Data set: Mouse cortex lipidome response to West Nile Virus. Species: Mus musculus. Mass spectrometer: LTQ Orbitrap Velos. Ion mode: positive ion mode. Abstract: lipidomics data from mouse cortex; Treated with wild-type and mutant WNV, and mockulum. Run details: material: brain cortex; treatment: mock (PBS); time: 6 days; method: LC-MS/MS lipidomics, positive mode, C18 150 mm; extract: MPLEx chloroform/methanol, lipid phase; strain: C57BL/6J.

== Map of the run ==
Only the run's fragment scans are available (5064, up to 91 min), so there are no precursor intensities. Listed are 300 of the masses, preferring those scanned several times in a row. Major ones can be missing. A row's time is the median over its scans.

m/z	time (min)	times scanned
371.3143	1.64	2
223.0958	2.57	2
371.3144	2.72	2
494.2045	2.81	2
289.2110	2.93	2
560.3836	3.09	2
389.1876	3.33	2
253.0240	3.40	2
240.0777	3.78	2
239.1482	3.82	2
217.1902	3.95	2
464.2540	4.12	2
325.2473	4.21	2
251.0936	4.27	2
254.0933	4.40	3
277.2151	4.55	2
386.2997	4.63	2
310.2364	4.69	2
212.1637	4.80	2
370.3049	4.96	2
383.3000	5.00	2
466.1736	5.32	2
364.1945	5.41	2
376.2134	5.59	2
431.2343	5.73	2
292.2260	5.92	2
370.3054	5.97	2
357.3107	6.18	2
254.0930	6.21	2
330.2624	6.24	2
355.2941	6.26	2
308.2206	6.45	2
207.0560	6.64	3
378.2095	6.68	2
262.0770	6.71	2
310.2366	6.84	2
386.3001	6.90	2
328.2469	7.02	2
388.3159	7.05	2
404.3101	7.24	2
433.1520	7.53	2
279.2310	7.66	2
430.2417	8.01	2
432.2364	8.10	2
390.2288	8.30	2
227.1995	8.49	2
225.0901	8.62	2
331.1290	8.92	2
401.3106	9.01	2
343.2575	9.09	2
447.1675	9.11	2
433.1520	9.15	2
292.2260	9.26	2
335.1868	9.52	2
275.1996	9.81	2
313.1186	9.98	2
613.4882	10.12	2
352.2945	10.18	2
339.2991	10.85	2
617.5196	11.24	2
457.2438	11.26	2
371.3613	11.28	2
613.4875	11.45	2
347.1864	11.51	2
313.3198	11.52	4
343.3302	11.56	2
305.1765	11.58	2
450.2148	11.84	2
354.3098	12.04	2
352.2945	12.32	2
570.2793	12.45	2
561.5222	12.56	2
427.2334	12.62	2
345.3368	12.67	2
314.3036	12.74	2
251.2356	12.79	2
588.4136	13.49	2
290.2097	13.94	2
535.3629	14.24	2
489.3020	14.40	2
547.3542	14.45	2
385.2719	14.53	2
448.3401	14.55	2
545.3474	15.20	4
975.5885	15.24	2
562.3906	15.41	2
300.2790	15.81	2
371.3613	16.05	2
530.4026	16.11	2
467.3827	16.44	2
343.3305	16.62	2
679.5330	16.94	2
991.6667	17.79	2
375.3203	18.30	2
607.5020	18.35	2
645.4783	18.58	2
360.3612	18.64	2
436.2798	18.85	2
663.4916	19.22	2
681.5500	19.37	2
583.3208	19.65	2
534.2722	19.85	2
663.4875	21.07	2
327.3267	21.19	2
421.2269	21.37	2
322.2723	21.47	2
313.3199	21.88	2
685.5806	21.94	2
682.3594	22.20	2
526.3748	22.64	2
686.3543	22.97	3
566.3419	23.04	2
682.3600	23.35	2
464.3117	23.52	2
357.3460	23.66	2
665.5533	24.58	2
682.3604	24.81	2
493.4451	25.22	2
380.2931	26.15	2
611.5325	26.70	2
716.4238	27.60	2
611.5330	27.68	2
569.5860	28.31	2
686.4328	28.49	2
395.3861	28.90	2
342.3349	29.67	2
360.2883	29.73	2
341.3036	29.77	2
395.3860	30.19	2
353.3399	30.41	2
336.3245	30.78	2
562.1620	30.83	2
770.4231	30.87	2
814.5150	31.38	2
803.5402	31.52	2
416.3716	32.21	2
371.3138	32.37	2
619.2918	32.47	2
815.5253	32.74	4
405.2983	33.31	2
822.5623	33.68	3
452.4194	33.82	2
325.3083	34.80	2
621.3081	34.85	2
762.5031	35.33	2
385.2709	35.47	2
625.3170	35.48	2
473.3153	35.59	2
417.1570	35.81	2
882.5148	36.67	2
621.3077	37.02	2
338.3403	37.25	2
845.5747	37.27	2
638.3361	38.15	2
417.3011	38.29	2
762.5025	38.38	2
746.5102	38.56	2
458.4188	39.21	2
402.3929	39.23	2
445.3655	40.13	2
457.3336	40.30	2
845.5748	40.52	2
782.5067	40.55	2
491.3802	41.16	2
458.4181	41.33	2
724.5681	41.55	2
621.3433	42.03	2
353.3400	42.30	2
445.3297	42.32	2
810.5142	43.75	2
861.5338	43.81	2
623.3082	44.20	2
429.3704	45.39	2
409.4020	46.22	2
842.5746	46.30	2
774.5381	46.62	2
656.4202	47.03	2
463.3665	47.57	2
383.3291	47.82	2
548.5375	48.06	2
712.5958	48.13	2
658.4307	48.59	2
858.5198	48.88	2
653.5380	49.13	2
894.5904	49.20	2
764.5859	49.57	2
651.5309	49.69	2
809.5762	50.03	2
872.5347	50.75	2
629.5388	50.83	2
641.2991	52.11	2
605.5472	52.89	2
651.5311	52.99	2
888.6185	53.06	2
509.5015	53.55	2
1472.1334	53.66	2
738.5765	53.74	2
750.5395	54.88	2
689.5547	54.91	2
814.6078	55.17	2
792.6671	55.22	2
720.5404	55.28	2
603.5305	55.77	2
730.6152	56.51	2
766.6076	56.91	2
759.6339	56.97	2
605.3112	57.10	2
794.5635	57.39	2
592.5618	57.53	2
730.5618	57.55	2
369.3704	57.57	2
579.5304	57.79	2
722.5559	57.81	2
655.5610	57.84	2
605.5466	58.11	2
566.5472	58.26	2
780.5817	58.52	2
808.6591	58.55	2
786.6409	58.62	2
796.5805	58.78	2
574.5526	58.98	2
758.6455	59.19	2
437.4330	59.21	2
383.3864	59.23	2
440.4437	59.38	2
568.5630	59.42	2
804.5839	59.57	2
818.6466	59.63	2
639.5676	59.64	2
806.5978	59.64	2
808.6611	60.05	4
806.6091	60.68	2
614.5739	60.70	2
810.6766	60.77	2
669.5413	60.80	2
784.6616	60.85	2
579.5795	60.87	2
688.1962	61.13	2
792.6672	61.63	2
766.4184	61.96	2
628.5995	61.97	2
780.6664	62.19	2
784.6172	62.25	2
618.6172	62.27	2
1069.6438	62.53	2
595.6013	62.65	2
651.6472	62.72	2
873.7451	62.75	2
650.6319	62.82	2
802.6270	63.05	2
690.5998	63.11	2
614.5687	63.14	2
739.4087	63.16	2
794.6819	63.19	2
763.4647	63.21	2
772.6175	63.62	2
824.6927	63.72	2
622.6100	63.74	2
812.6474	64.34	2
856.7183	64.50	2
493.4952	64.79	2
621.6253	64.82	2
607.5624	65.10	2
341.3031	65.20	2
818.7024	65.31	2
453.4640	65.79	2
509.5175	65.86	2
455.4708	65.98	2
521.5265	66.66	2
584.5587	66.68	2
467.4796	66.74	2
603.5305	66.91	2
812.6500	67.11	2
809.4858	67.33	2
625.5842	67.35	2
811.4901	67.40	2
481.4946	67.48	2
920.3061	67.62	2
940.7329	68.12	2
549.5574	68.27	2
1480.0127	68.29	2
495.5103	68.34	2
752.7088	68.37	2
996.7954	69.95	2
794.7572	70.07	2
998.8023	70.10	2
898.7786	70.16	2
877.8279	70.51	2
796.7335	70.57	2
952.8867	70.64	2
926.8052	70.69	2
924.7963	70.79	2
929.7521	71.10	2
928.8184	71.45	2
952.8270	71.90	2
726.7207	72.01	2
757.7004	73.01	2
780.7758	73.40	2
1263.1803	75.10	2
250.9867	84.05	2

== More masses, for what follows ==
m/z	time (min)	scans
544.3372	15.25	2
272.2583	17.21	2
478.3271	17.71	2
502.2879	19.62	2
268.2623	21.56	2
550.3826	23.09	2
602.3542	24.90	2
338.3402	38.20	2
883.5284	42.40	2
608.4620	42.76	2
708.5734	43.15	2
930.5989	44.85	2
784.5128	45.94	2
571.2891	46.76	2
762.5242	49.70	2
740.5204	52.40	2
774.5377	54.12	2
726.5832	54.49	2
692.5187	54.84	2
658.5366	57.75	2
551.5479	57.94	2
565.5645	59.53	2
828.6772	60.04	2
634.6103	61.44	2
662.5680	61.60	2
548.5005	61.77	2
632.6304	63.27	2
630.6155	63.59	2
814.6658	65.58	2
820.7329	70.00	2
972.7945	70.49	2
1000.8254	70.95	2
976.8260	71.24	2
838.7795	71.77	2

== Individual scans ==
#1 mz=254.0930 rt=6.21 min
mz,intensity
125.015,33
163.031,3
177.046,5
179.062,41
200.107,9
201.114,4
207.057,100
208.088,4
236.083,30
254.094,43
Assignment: Tentatively 2-(2-chlorophenyl)-2-[hydroxy(methyl)amino]cyclohexan-1-one, CN(O)C1(c2ccccc2Cl)CCCCC1=O (C13H16ClNO2, [M+H]+). Class: Benzene and substituted derivatives.
Ranked candidates for C13H16ClNO2 [M+H]+:
2-(2-chlorophenyl)-2-[hydroxy(methyl)amino]cyclohexan-1-one, CN(O)C1(c2ccccc2Cl)CCCCC1=O (0.56)
Cyclohexanone, 2-(2-chlorophenyl)-6-hydroxy-2-(methylamino), CNC1(c2ccccc2Cl)CCCC(O)C1=O (0.14)
something else (0.30)
Assigned peaks:
254.094 C13H17ClNO2+ (precursor)
236.083 C13H15ClNO+ loss of H2O
207.057 C12H12ClO+ loss of CH5NO
200.107 C13H14NO+
179.062 C11H12Cl+ loss of C2H5NO2
177.046 C11H10Cl+ loss of C2H7NO2
125.015 C7H6Cl+

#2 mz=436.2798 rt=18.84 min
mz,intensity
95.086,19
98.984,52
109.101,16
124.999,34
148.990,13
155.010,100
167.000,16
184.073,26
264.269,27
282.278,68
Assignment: A weak lead: LPE O-16:2, C21H42NO6P, [M+H]+.
Assigned peaks:
282.278 C18H36NO+
184.073 C5H15NO4P+
155.010 C3H8O5P+
124.999 C2H6O4P+
109.101 C8H13+
98.984 H4O4P+
95.086 C7H11+

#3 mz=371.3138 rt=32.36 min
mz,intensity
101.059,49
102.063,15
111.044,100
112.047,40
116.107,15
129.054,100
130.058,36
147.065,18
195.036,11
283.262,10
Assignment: Tentatively Di(2-ethylhexyl) adipate, CCCCC(CC)COC(=O)CCCCC(=O)OCC(CC)CCCC (C22H42O4, [M+H]+). Class: Fatty Acyls.
Ranked candidates for C22H42O4 [M+H]+:
Di(2-ethylhexyl) adipate, CCCCC(CC)COC(=O)CCCCC(=O)OCC(CC)CCCC (0.70)
Dioctyl adipate, CCCCCCCCOC(=O)CCCCC(=O)OCCCCCCCC (0.08)
something else (0.22)
Assigned peaks:
283.262 C18H35O2+ loss of C4H8O2
147.065 C6H11O4+
129.054 C6H9O3+
111.044 C6H7O2+
101.059 C5H9O2+

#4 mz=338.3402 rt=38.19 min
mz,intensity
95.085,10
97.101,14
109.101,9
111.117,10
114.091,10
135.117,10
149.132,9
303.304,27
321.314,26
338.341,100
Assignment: [M+H]+ of FA 22:1 amide, C22H43NO; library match, given at the level the spectrum supports.
Assigned peaks:
338.341 C22H44NO+ (precursor)
321.314 C22H41O+ loss of NH3
303.304 C22H39+ loss of H2O + NH3
149.132 C11H17+
135.117 C10H15+
114.091 C6H12NO+
111.117 C8H15+
109.101 C8H13+
97.101 C7H13+

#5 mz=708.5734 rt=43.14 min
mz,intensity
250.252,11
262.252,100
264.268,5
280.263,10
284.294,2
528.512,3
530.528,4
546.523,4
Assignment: Probably HexCer 36:2;O2, C42H79NO8, as [M+H-H2O]+.
Assigned peaks:
280.263 C18H34NO+
264.268 C18H34N+
262.252 C18H32N+
250.252 C17H32N+

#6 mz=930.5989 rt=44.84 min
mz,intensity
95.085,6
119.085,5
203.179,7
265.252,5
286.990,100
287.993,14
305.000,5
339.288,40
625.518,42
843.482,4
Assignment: A weak lead: PI 40:5, C49H85O13P, [M+NH4]+.
Assigned peaks:
339.288 C21H39O3+
265.252 C18H33O+
203.179 C15H23+
119.085 C9H11+
95.085 C7H11+

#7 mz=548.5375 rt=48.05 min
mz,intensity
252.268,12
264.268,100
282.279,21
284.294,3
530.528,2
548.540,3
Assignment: ceramide; Cer 18:1;O2/18:0; C36H71NO3; [M+H-H2O]+.
Assigned peaks:
548.540 C36H70NO2+ (precursor)
282.279 C18H36NO+
264.268 C18H34N+
252.268 C17H34N+

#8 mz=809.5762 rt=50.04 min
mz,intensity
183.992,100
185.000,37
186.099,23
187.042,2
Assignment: Probably PE 40:6, C45H78NO8P, as [M+NH4]+.
Assigned peaks:
185.000 C7H6O4P+
183.992 C7H5O4P+•

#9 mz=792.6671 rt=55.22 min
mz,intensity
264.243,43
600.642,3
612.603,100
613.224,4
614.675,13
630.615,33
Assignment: A weak lead: HexCer 42:2;O2, C48H91NO8, [M+H-H2O]+.
Assigned peaks:
630.615 C42H80NO2+

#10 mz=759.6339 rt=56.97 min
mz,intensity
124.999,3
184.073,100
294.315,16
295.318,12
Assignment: Level 3: SM 38:1;O2 | C43H87N2O6P | [M+H]+.
Assigned peaks:
294.315 C20H40N+
184.073 C5H15NO4P+

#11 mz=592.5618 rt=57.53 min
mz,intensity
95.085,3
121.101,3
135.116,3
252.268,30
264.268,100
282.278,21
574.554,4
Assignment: Lipid: Cer 18:1;O2/20:1 (C38H73NO3, [M+H]+).
Assigned peaks:
282.278 C18H36NO+
264.268 C18H34N+
252.268 C17H34N+

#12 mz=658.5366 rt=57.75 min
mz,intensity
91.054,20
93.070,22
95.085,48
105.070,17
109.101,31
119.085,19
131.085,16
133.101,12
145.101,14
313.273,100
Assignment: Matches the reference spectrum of DG 16:0_22:6: C41H68O5, ion [M+NH4]+.
Assigned peaks:
313.273 C19H37O3+
145.101 C11H13+
133.101 C10H13+
131.085 C10H11+
119.085 C9H11+
109.101 C8H13+
105.070 C8H9+
95.085 C7H11+
93.070 C7H9+
91.054 C7H7+

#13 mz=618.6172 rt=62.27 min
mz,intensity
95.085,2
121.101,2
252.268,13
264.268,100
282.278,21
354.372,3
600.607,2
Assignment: [M+H-H2O]+ of Cer 18:1;O2/23:0, C41H81NO3 (rule-based lipid annotation).
Assigned peaks:
282.278 C18H36NO+
264.268 C18H34N+
252.268 C17H34N+

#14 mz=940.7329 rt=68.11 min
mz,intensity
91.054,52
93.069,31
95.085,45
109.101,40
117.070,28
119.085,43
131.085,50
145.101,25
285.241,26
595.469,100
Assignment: Level 3: TG 58:12 | C61H94O6 | [M+NH4]+.
Assigned peaks:
595.469 C39H63O4+
285.241 C17H33O3+
145.101 C11H13+
131.085 C10H11+
119.085 C9H11+
117.070 C9H9+
109.101 C8H13+
95.085 C7H11+
93.069 C7H9+
91.054 C7H7+

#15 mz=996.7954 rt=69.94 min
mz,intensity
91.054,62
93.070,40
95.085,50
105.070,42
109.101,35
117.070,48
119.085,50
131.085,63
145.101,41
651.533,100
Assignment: triacylglycerol; TG 62:12; C65H102O6; [M+NH4]+.
Assigned peaks:
651.533 C43H71O4+
145.101 C11H13+
131.085 C10H11+
119.085 C9H11+
117.070 C9H9+
109.101 C8H13+
105.070 C8H9+
95.085 C7H11+
93.070 C7H9+
91.054 C7H7+

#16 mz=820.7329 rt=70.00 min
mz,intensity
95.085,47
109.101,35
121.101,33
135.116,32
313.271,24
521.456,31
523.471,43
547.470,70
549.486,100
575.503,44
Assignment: triacylglycerol; TG 48:2; C51H94O6; [M+NH4]+. Only the total of carbons and double bonds is known.
Assigned peaks:
575.503 C37H67O4+
549.486 C35H65O4+
547.470 C35H63O4+
523.471 C33H63O4+
521.456 C33H61O4+
135.116 C10H15+
121.101 C9H13+
109.101 C8H13+
95.085 C7H11+

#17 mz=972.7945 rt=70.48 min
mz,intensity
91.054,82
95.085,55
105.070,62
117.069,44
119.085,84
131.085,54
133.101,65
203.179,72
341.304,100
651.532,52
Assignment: [M+NH4]+ of TG 60:10, C63H102O6 (rule-based lipid annotation). Sum composition; the individual chains are not resolved.
Assigned peaks:
651.532 C43H71O4+
341.304 C21H41O3+
203.179 C15H23+
133.101 C10H13+
131.085 C10H11+
119.085 C9H11+
117.069 C9H9+
105.070 C8H9+
95.085 C7H11+
91.054 C7H7+

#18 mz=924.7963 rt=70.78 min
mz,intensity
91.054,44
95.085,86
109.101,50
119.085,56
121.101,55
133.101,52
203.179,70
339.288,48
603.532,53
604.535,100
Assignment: triacylglycerol; TG 56:6; C59H102O6; [M+NH4]+.
Assigned peaks:
603.532 C39H71O4+
339.288 C21H39O3+
203.179 C15H23+
133.101 C10H13+
121.101 C9H13+
119.085 C9H11+
109.101 C8H13+
95.085 C7H11+
91.054 C7H7+

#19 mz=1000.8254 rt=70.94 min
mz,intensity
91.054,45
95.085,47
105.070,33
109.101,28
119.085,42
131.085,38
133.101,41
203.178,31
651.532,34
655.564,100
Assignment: [M+NH4]+ of TG 62:10, C65H106O6 (rule-based lipid annotation).
Assigned peaks:
655.564 C43H75O4+
651.532 C43H71O4+
203.178 C15H23+
133.101 C10H13+
131.085 C10H11+
119.085 C9H11+
109.101 C8H13+
105.070 C8H9+
95.085 C7H11+
91.054 C7H7+

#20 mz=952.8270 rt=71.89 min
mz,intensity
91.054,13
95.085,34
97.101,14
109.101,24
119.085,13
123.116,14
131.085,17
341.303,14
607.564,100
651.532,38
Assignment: [M+NH4]+ of TG 58:6, C61H106O6 (rule-based lipid annotation).
Assigned peaks:
651.532 C43H71O4+
607.564 C39H75O4+
341.303 C21H41O3+
131.085 C10H11+
123.116 C9H15+
119.085 C9H11+
109.101 C8H13+
97.101 C7H13+
95.085 C7H11+
91.054 C7H7+

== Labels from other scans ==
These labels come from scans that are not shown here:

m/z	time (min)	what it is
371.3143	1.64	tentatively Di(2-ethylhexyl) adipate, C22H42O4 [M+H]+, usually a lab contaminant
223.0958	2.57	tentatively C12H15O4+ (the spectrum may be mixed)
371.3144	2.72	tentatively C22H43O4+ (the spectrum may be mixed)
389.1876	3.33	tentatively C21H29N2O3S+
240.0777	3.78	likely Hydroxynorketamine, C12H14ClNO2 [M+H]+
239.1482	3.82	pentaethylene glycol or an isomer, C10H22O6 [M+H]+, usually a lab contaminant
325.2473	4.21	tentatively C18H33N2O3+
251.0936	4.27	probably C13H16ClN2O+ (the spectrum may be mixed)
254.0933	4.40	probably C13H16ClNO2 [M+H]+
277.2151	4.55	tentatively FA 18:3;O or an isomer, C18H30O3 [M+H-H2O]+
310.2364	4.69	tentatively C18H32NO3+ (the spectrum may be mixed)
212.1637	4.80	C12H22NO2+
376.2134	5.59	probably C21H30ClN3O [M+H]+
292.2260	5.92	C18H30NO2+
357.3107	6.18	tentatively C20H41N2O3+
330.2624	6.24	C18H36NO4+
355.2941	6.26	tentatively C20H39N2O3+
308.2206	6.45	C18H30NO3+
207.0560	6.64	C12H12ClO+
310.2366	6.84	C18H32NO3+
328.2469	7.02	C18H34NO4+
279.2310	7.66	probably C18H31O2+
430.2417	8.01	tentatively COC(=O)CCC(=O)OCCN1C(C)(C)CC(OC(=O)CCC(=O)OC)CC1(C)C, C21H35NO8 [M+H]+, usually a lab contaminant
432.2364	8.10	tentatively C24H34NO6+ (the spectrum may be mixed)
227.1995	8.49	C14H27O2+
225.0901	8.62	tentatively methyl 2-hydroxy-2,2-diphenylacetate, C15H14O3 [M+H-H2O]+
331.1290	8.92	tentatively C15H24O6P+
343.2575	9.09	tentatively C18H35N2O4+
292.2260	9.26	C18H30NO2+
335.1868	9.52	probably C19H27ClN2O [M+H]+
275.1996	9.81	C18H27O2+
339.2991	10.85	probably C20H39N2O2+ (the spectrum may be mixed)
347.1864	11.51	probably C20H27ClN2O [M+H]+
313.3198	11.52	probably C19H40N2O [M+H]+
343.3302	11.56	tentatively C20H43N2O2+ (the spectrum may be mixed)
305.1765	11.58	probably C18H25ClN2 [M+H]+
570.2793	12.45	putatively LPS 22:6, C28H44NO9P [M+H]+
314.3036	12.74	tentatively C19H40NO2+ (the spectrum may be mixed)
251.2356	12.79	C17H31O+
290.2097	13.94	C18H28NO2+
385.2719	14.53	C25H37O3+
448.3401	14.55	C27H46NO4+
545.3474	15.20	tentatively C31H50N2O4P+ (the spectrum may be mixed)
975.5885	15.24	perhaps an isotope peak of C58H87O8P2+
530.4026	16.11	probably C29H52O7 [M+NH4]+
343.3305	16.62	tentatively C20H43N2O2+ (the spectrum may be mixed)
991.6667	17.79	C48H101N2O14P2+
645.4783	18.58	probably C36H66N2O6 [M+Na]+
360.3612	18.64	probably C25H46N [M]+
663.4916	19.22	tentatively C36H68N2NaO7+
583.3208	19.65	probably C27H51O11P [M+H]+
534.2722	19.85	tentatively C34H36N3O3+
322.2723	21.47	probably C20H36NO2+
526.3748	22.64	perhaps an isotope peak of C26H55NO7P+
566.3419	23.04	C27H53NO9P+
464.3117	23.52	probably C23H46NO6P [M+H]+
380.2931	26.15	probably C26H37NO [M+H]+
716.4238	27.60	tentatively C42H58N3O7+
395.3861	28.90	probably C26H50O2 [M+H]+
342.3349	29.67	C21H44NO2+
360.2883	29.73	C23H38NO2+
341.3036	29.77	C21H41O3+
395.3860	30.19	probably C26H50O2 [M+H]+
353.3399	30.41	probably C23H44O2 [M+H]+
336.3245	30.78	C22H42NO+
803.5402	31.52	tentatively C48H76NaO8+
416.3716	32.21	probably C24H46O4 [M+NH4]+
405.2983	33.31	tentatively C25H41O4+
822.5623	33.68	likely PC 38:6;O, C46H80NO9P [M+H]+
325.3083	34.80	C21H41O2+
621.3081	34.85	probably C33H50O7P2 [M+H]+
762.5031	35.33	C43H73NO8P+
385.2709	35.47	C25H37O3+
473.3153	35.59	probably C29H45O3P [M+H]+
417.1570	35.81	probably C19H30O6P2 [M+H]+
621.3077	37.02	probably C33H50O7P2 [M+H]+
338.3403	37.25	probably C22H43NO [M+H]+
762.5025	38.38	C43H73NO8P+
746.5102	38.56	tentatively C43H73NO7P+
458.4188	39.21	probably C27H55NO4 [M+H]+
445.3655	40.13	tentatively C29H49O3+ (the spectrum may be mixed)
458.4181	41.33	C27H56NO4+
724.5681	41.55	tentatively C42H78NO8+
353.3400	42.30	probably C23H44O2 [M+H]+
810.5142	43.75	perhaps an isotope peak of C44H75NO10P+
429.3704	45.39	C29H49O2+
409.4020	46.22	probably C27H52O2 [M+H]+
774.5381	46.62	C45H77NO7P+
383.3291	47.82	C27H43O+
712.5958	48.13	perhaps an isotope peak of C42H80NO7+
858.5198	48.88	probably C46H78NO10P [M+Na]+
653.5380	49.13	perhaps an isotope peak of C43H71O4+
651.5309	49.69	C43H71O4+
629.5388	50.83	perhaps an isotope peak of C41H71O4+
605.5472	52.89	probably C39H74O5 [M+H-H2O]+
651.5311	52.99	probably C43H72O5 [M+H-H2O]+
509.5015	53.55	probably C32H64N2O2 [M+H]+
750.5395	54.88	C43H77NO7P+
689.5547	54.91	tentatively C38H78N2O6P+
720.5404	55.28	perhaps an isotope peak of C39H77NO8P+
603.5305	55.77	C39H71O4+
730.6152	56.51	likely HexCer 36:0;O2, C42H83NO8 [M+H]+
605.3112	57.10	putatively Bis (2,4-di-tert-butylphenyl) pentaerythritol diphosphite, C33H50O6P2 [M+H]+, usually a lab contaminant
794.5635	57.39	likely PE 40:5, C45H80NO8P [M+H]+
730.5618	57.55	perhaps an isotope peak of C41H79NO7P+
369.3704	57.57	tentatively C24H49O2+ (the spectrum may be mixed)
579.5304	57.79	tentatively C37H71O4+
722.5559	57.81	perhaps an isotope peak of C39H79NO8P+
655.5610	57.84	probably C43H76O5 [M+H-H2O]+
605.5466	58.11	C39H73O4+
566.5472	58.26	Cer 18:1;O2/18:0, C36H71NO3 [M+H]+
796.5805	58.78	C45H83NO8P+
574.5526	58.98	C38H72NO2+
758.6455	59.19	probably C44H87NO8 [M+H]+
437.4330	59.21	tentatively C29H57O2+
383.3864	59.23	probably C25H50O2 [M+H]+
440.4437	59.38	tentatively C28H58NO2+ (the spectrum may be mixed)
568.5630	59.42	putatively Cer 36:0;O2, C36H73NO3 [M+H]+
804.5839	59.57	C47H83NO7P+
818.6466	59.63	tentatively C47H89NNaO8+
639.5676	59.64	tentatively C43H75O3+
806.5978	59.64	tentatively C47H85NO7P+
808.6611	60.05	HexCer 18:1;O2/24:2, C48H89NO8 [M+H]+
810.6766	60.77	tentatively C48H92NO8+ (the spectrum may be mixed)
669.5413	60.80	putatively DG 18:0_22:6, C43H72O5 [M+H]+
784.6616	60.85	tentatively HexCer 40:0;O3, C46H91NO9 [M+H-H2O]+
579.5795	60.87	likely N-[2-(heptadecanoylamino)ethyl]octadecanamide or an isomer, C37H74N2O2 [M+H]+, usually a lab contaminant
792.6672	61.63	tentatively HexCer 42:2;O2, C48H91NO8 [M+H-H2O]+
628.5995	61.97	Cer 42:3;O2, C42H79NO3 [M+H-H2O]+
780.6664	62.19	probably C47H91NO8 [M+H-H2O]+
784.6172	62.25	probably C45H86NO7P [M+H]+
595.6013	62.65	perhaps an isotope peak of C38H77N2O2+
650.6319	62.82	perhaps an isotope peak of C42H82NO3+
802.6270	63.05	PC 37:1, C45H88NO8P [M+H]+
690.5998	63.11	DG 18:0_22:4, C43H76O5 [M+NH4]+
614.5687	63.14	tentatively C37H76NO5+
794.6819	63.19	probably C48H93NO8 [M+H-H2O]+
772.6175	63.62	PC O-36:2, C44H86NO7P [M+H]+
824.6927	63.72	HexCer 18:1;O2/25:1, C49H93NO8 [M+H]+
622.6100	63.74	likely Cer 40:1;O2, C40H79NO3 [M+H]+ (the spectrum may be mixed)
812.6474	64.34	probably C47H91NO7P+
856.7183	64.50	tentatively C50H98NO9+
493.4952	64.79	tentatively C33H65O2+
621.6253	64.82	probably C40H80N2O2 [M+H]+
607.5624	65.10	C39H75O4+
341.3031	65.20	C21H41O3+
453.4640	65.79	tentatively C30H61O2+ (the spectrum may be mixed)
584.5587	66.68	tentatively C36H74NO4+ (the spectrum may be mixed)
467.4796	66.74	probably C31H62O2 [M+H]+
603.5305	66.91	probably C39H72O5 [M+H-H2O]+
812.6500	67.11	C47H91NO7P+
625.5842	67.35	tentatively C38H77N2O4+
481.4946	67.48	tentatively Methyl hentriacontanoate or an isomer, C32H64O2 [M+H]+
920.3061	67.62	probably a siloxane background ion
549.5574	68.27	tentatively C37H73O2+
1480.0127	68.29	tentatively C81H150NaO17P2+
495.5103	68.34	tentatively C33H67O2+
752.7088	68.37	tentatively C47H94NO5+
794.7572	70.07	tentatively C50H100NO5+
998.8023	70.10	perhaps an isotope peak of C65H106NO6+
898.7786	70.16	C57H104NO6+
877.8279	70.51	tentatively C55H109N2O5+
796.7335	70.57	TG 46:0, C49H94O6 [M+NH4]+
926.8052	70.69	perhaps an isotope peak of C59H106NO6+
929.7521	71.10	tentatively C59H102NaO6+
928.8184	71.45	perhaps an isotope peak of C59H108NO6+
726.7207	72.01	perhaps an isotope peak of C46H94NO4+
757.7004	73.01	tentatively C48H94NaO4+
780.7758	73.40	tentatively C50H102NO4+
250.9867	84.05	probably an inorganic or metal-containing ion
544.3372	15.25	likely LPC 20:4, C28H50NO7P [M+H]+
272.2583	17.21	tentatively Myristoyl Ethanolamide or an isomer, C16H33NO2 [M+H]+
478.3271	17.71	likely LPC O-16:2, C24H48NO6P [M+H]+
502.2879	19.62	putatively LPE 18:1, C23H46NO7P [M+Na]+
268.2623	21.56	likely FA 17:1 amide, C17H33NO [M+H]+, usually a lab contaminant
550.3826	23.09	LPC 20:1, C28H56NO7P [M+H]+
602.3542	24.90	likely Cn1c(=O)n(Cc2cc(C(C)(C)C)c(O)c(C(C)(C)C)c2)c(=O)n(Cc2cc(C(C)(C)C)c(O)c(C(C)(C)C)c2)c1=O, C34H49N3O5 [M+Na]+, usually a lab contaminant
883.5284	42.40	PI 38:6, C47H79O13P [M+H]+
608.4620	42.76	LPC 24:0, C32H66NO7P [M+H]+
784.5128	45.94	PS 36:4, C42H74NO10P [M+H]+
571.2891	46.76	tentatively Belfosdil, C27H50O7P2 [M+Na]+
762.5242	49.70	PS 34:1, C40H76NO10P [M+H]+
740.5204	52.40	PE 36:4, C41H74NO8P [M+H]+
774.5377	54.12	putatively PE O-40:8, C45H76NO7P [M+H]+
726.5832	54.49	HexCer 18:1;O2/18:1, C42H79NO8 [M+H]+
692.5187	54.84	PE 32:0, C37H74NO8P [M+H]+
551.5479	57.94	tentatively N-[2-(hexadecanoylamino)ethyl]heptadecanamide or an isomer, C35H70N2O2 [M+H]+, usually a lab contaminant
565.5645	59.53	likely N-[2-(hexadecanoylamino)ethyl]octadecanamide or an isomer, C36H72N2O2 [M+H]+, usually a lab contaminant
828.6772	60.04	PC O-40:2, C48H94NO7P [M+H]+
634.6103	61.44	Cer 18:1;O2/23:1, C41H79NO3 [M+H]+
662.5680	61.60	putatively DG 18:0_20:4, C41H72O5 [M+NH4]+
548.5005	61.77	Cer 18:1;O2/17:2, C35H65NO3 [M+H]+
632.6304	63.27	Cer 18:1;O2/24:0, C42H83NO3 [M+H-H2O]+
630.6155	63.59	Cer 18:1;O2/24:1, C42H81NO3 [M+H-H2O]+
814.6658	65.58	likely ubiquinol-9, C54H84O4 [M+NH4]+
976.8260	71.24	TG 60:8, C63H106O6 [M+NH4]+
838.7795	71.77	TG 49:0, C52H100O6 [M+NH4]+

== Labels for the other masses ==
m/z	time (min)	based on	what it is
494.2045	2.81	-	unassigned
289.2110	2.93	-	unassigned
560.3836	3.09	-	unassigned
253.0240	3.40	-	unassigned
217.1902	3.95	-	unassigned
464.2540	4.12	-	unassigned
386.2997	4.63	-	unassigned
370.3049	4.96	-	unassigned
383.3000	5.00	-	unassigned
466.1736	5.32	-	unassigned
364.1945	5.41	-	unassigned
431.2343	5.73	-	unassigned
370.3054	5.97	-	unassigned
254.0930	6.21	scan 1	tentatively 2-(2-chlorophenyl)-2-[hydroxy(methyl)amino]cyclohexan-1-one, C13H16ClNO2 [M+H]+
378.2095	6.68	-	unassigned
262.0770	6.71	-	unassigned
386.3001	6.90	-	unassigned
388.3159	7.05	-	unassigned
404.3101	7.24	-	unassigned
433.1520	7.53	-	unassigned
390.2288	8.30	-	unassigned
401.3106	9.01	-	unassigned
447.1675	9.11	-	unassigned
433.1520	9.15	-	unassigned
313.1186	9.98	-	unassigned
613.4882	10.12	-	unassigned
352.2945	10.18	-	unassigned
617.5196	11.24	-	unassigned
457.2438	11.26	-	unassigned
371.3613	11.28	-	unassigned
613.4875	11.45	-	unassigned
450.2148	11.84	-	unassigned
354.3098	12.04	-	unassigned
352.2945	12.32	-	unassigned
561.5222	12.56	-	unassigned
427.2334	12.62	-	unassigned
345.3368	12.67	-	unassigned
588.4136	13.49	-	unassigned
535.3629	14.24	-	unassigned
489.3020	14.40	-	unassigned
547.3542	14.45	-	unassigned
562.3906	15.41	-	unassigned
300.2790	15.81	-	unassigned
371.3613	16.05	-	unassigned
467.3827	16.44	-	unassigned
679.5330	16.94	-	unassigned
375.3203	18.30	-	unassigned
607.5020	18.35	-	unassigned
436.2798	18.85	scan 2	tentatively LPE O-16:2, C21H42NO6P [M+H]+
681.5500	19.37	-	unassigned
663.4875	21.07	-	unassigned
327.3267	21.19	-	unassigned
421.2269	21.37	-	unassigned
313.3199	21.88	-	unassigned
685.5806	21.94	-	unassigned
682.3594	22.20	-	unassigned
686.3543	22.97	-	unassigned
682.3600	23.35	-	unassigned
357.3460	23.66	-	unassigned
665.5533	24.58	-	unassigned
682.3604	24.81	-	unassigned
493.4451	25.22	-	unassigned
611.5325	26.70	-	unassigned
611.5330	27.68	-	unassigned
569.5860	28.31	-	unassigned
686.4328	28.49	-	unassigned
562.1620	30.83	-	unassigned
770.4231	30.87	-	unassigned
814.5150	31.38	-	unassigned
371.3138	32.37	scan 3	tentatively Di(2-ethylhexyl) adipate, C22H42O4 [M+H]+, usually a lab contaminant
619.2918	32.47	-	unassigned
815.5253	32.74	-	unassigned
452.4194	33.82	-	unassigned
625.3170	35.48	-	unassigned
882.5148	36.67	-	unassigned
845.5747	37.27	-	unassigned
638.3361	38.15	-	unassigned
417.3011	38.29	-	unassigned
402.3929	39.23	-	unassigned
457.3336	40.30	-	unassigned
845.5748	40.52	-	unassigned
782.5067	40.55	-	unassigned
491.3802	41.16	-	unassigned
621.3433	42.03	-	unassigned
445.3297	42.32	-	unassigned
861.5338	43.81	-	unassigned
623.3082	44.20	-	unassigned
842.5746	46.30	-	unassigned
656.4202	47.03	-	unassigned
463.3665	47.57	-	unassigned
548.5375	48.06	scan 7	Cer 18:1;O2/18:0, C36H71NO3 [M+H-H2O]+
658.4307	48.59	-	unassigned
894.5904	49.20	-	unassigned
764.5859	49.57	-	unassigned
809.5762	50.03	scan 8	likely PE 40:6, C45H78NO8P [M+NH4]+
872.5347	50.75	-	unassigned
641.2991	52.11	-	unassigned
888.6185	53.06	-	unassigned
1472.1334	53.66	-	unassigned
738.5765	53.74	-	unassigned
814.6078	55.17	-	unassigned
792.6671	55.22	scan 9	tentatively HexCer 42:2;O2, C48H91NO8 [M+H-H2O]+
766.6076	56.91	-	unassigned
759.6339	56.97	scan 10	SM 38:1;O2, C43H87N2O6P [M+H]+
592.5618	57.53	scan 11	Cer 18:1;O2/20:1, C38H73NO3 [M+H]+
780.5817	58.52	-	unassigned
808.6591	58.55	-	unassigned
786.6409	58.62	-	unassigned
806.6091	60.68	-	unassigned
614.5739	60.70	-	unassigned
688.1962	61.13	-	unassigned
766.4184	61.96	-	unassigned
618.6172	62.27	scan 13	Cer 18:1;O2/23:0, C41H81NO3 [M+H-H2O]+
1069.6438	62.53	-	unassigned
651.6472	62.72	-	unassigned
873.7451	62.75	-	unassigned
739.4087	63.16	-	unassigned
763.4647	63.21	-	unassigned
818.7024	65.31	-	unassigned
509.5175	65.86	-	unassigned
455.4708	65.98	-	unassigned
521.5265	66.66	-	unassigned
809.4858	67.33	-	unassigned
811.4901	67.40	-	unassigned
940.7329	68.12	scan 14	TG 58:12, C61H94O6 [M+NH4]+
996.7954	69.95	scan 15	TG 62:12, C65H102O6 [M+NH4]+
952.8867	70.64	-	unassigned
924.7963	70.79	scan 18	TG 56:6, C59H102O6 [M+NH4]+
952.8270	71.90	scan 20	TG 58:6, C61H106O6 [M+NH4]+
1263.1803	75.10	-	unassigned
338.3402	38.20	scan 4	putatively FA 22:1 amide, C22H43NO [M+H]+, usually a lab contaminant
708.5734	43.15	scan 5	likely HexCer 36:2;O2, C42H79NO8 [M+H-H2O]+
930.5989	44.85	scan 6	tentatively PI 40:5, C49H85O13P [M+NH4]+
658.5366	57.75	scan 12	putatively DG 16:0_22:6, C41H68O5 [M+NH4]+
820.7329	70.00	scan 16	TG 48:2, C51H94O6 [M+NH4]+
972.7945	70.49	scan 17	TG 60:10, C63H102O6 [M+NH4]+
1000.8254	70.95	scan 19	TG 62:10, C65H106O6 [M+NH4]+

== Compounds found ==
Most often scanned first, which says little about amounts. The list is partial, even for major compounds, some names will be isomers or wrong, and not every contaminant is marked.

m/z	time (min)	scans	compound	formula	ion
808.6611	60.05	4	HexCer 18:1;O2/24:2	C48H89NO8	[M+H]+
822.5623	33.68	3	likely PC 38:6;O	C46H80NO9P	[M+H]+
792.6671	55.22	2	tentatively HexCer 42:2;O2	C48H91NO8	[M+H-H2O]+
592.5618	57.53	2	Cer 18:1;O2/20:1	C38H73NO3	[M+H]+
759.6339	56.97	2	SM 38:1;O2	C43H87N2O6P	[M+H]+
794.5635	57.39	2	likely PE 40:5	C45H80NO8P	[M+H]+
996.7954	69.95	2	TG 62:12	C65H102O6	[M+NH4]+
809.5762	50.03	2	likely PE 40:6	C45H78NO8P	[M+NH4]+
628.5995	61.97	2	Cer 42:3;O2	C42H79NO3	[M+H-H2O]+
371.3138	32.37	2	tentatively Di(2-ethylhexyl) adipate, usually a lab contaminant	C22H42O4	[M+H]+
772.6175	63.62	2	PC O-36:2	C44H86NO7P	[M+H]+
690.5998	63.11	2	DG 18:0_22:4	C43H76O5	[M+NH4]+
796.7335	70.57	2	TG 46:0	C49H94O6	[M+NH4]+
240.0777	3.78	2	likely Hydroxynorketamine	C12H14ClNO2	[M+H]+
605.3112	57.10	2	putatively Bis (2,4-di-tert-butylphenyl) pentaerythritol diphosphite, usually a lab contaminant	C33H50O6P2	[M+H]+
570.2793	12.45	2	putatively LPS 22:6	C28H44NO9P	[M+H]+
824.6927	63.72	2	HexCer 18:1;O2/25:1	C49H93NO8	[M+H]+
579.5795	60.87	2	likely N-[2-(heptadecanoylamino)ethyl]octadecanamide or an isomer, usually a lab contaminant	C37H74N2O2	[M+H]+
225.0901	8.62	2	tentatively methyl 2-hydroxy-2,2-diphenylacetate	C15H14O3	[M+H-H2O]+
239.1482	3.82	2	pentaethylene glycol or an isomer, usually a lab contaminant	C10H22O6	[M+H]+
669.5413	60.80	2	putatively DG 18:0_22:6	C43H72O5	[M+H]+
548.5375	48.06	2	Cer 18:1;O2/18:0	C36H71NO3	[M+H-H2O]+
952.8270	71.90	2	TG 58:6	C61H106O6	[M+NH4]+
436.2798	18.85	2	tentatively LPE O-16:2	C21H42NO6P	[M+H]+
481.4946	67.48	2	tentatively Methyl hentriacontanoate or an isomer	C32H64O2	[M+H]+
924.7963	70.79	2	TG 56:6	C59H102O6	[M+NH4]+
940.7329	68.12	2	TG 58:12	C61H94O6	[M+NH4]+
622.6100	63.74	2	likely Cer 40:1;O2 (the spectrum may be mixed)	C40H79NO3	[M+H]+
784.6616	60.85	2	tentatively HexCer 40:0;O3	C46H91NO9	[M+H-H2O]+
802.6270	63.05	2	PC 37:1	C45H88NO8P	[M+H]+
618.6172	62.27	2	Cer 18:1;O2/23:0	C41H81NO3	[M+H-H2O]+
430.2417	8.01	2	tentatively COC(=O)CCC(=O)OCCN1C(C)(C)CC(OC(=O)CCC(=O)OC)CC1(C)C, usually a lab contaminant	C21H35NO8	[M+H]+
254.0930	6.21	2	tentatively 2-(2-chlorophenyl)-2-[hydroxy(methyl)amino]cyclohexan-1-one	C13H16ClNO2	[M+H]+
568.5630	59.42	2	putatively Cer 36:0;O2	C36H73NO3	[M+H]+
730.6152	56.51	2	likely HexCer 36:0;O2	C42H83NO8	[M+H]+
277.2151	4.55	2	tentatively FA 18:3;O or an isomer	C18H30O3	[M+H-H2O]+
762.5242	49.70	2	PS 34:1	C40H76NO10P	[M+H]+
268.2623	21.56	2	likely FA 17:1 amide, usually a lab contaminant	C17H33NO	[M+H]+
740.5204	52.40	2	PE 36:4	C41H74NO8P	[M+H]+
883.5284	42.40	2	PI 38:6	C47H79O13P	[M+H]+
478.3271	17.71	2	likely LPC O-16:2	C24H48NO6P	[M+H]+
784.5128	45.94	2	PS 36:4	C42H74NO10P	[M+H]+
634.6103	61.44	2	Cer 18:1;O2/23:1	C41H79NO3	[M+H]+
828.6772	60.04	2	PC O-40:2	C48H94NO7P	[M+H]+
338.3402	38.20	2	putatively FA 22:1 amide, usually a lab contaminant	C22H43NO	[M+H]+
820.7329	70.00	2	TG 48:2	C51H94O6	[M+NH4]+
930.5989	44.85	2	tentatively PI 40:5	C49H85O13P	[M+NH4]+
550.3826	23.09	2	LPC 20:1	C28H56NO7P	[M+H]+
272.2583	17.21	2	tentatively Myristoyl Ethanolamide or an isomer	C16H33NO2	[M+H]+
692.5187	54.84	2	PE 32:0	C37H74NO8P	[M+H]+
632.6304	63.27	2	Cer 18:1;O2/24:0	C42H83NO3	[M+H-H2O]+
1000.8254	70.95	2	TG 62:10	C65H106O6	[M+NH4]+
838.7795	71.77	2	TG 49:0	C52H100O6	[M+NH4]+
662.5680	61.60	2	putatively DG 18:0_20:4	C41H72O5	[M+NH4]+
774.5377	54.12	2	putatively PE O-40:8	C45H76NO7P	[M+H]+
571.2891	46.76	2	tentatively Belfosdil	C27H50O7P2	[M+Na]+
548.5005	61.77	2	Cer 18:1;O2/17:2	C35H65NO3	[M+H]+
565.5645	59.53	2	likely N-[2-(hexadecanoylamino)ethyl]octadecanamide or an isomer, usually a lab contaminant	C36H72N2O2	[M+H]+
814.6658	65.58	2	likely ubiquinol-9	C54H84O4	[M+NH4]+
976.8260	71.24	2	TG 60:8	C63H106O6	[M+NH4]+
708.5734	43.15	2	likely HexCer 36:2;O2	C42H79NO8	[M+H-H2O]+
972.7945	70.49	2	TG 60:10	C63H102O6	[M+NH4]+
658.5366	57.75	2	putatively DG 16:0_22:6	C41H68O5	[M+NH4]+
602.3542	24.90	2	likely Cn1c(=O)n(Cc2cc(C(C)(C)C)c(O)c(C(C)(C)C)c2)c(=O)n(Cc2cc(C(C)(C)C)c(O)c(C(C)(C)C)c2)c1=O, usually a lab contaminant	C34H49N3O5	[M+Na]+
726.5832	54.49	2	HexCer 18:1;O2/18:1	C42H79NO8	[M+H]+
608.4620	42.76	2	LPC 24:0	C32H66NO7P	[M+H]+
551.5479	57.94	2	tentatively N-[2-(hexadecanoylamino)ethyl]heptadecanamide or an isomer, usually a lab contaminant	C35H70N2O2	[M+H]+
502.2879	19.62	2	putatively LPE 18:1	C23H46NO7P	[M+Na]+
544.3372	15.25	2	likely LPC 20:4	C28H50NO7P	[M+H]+
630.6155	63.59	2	Cer 18:1;O2/24:1	C42H81NO3	[M+H-H2O]+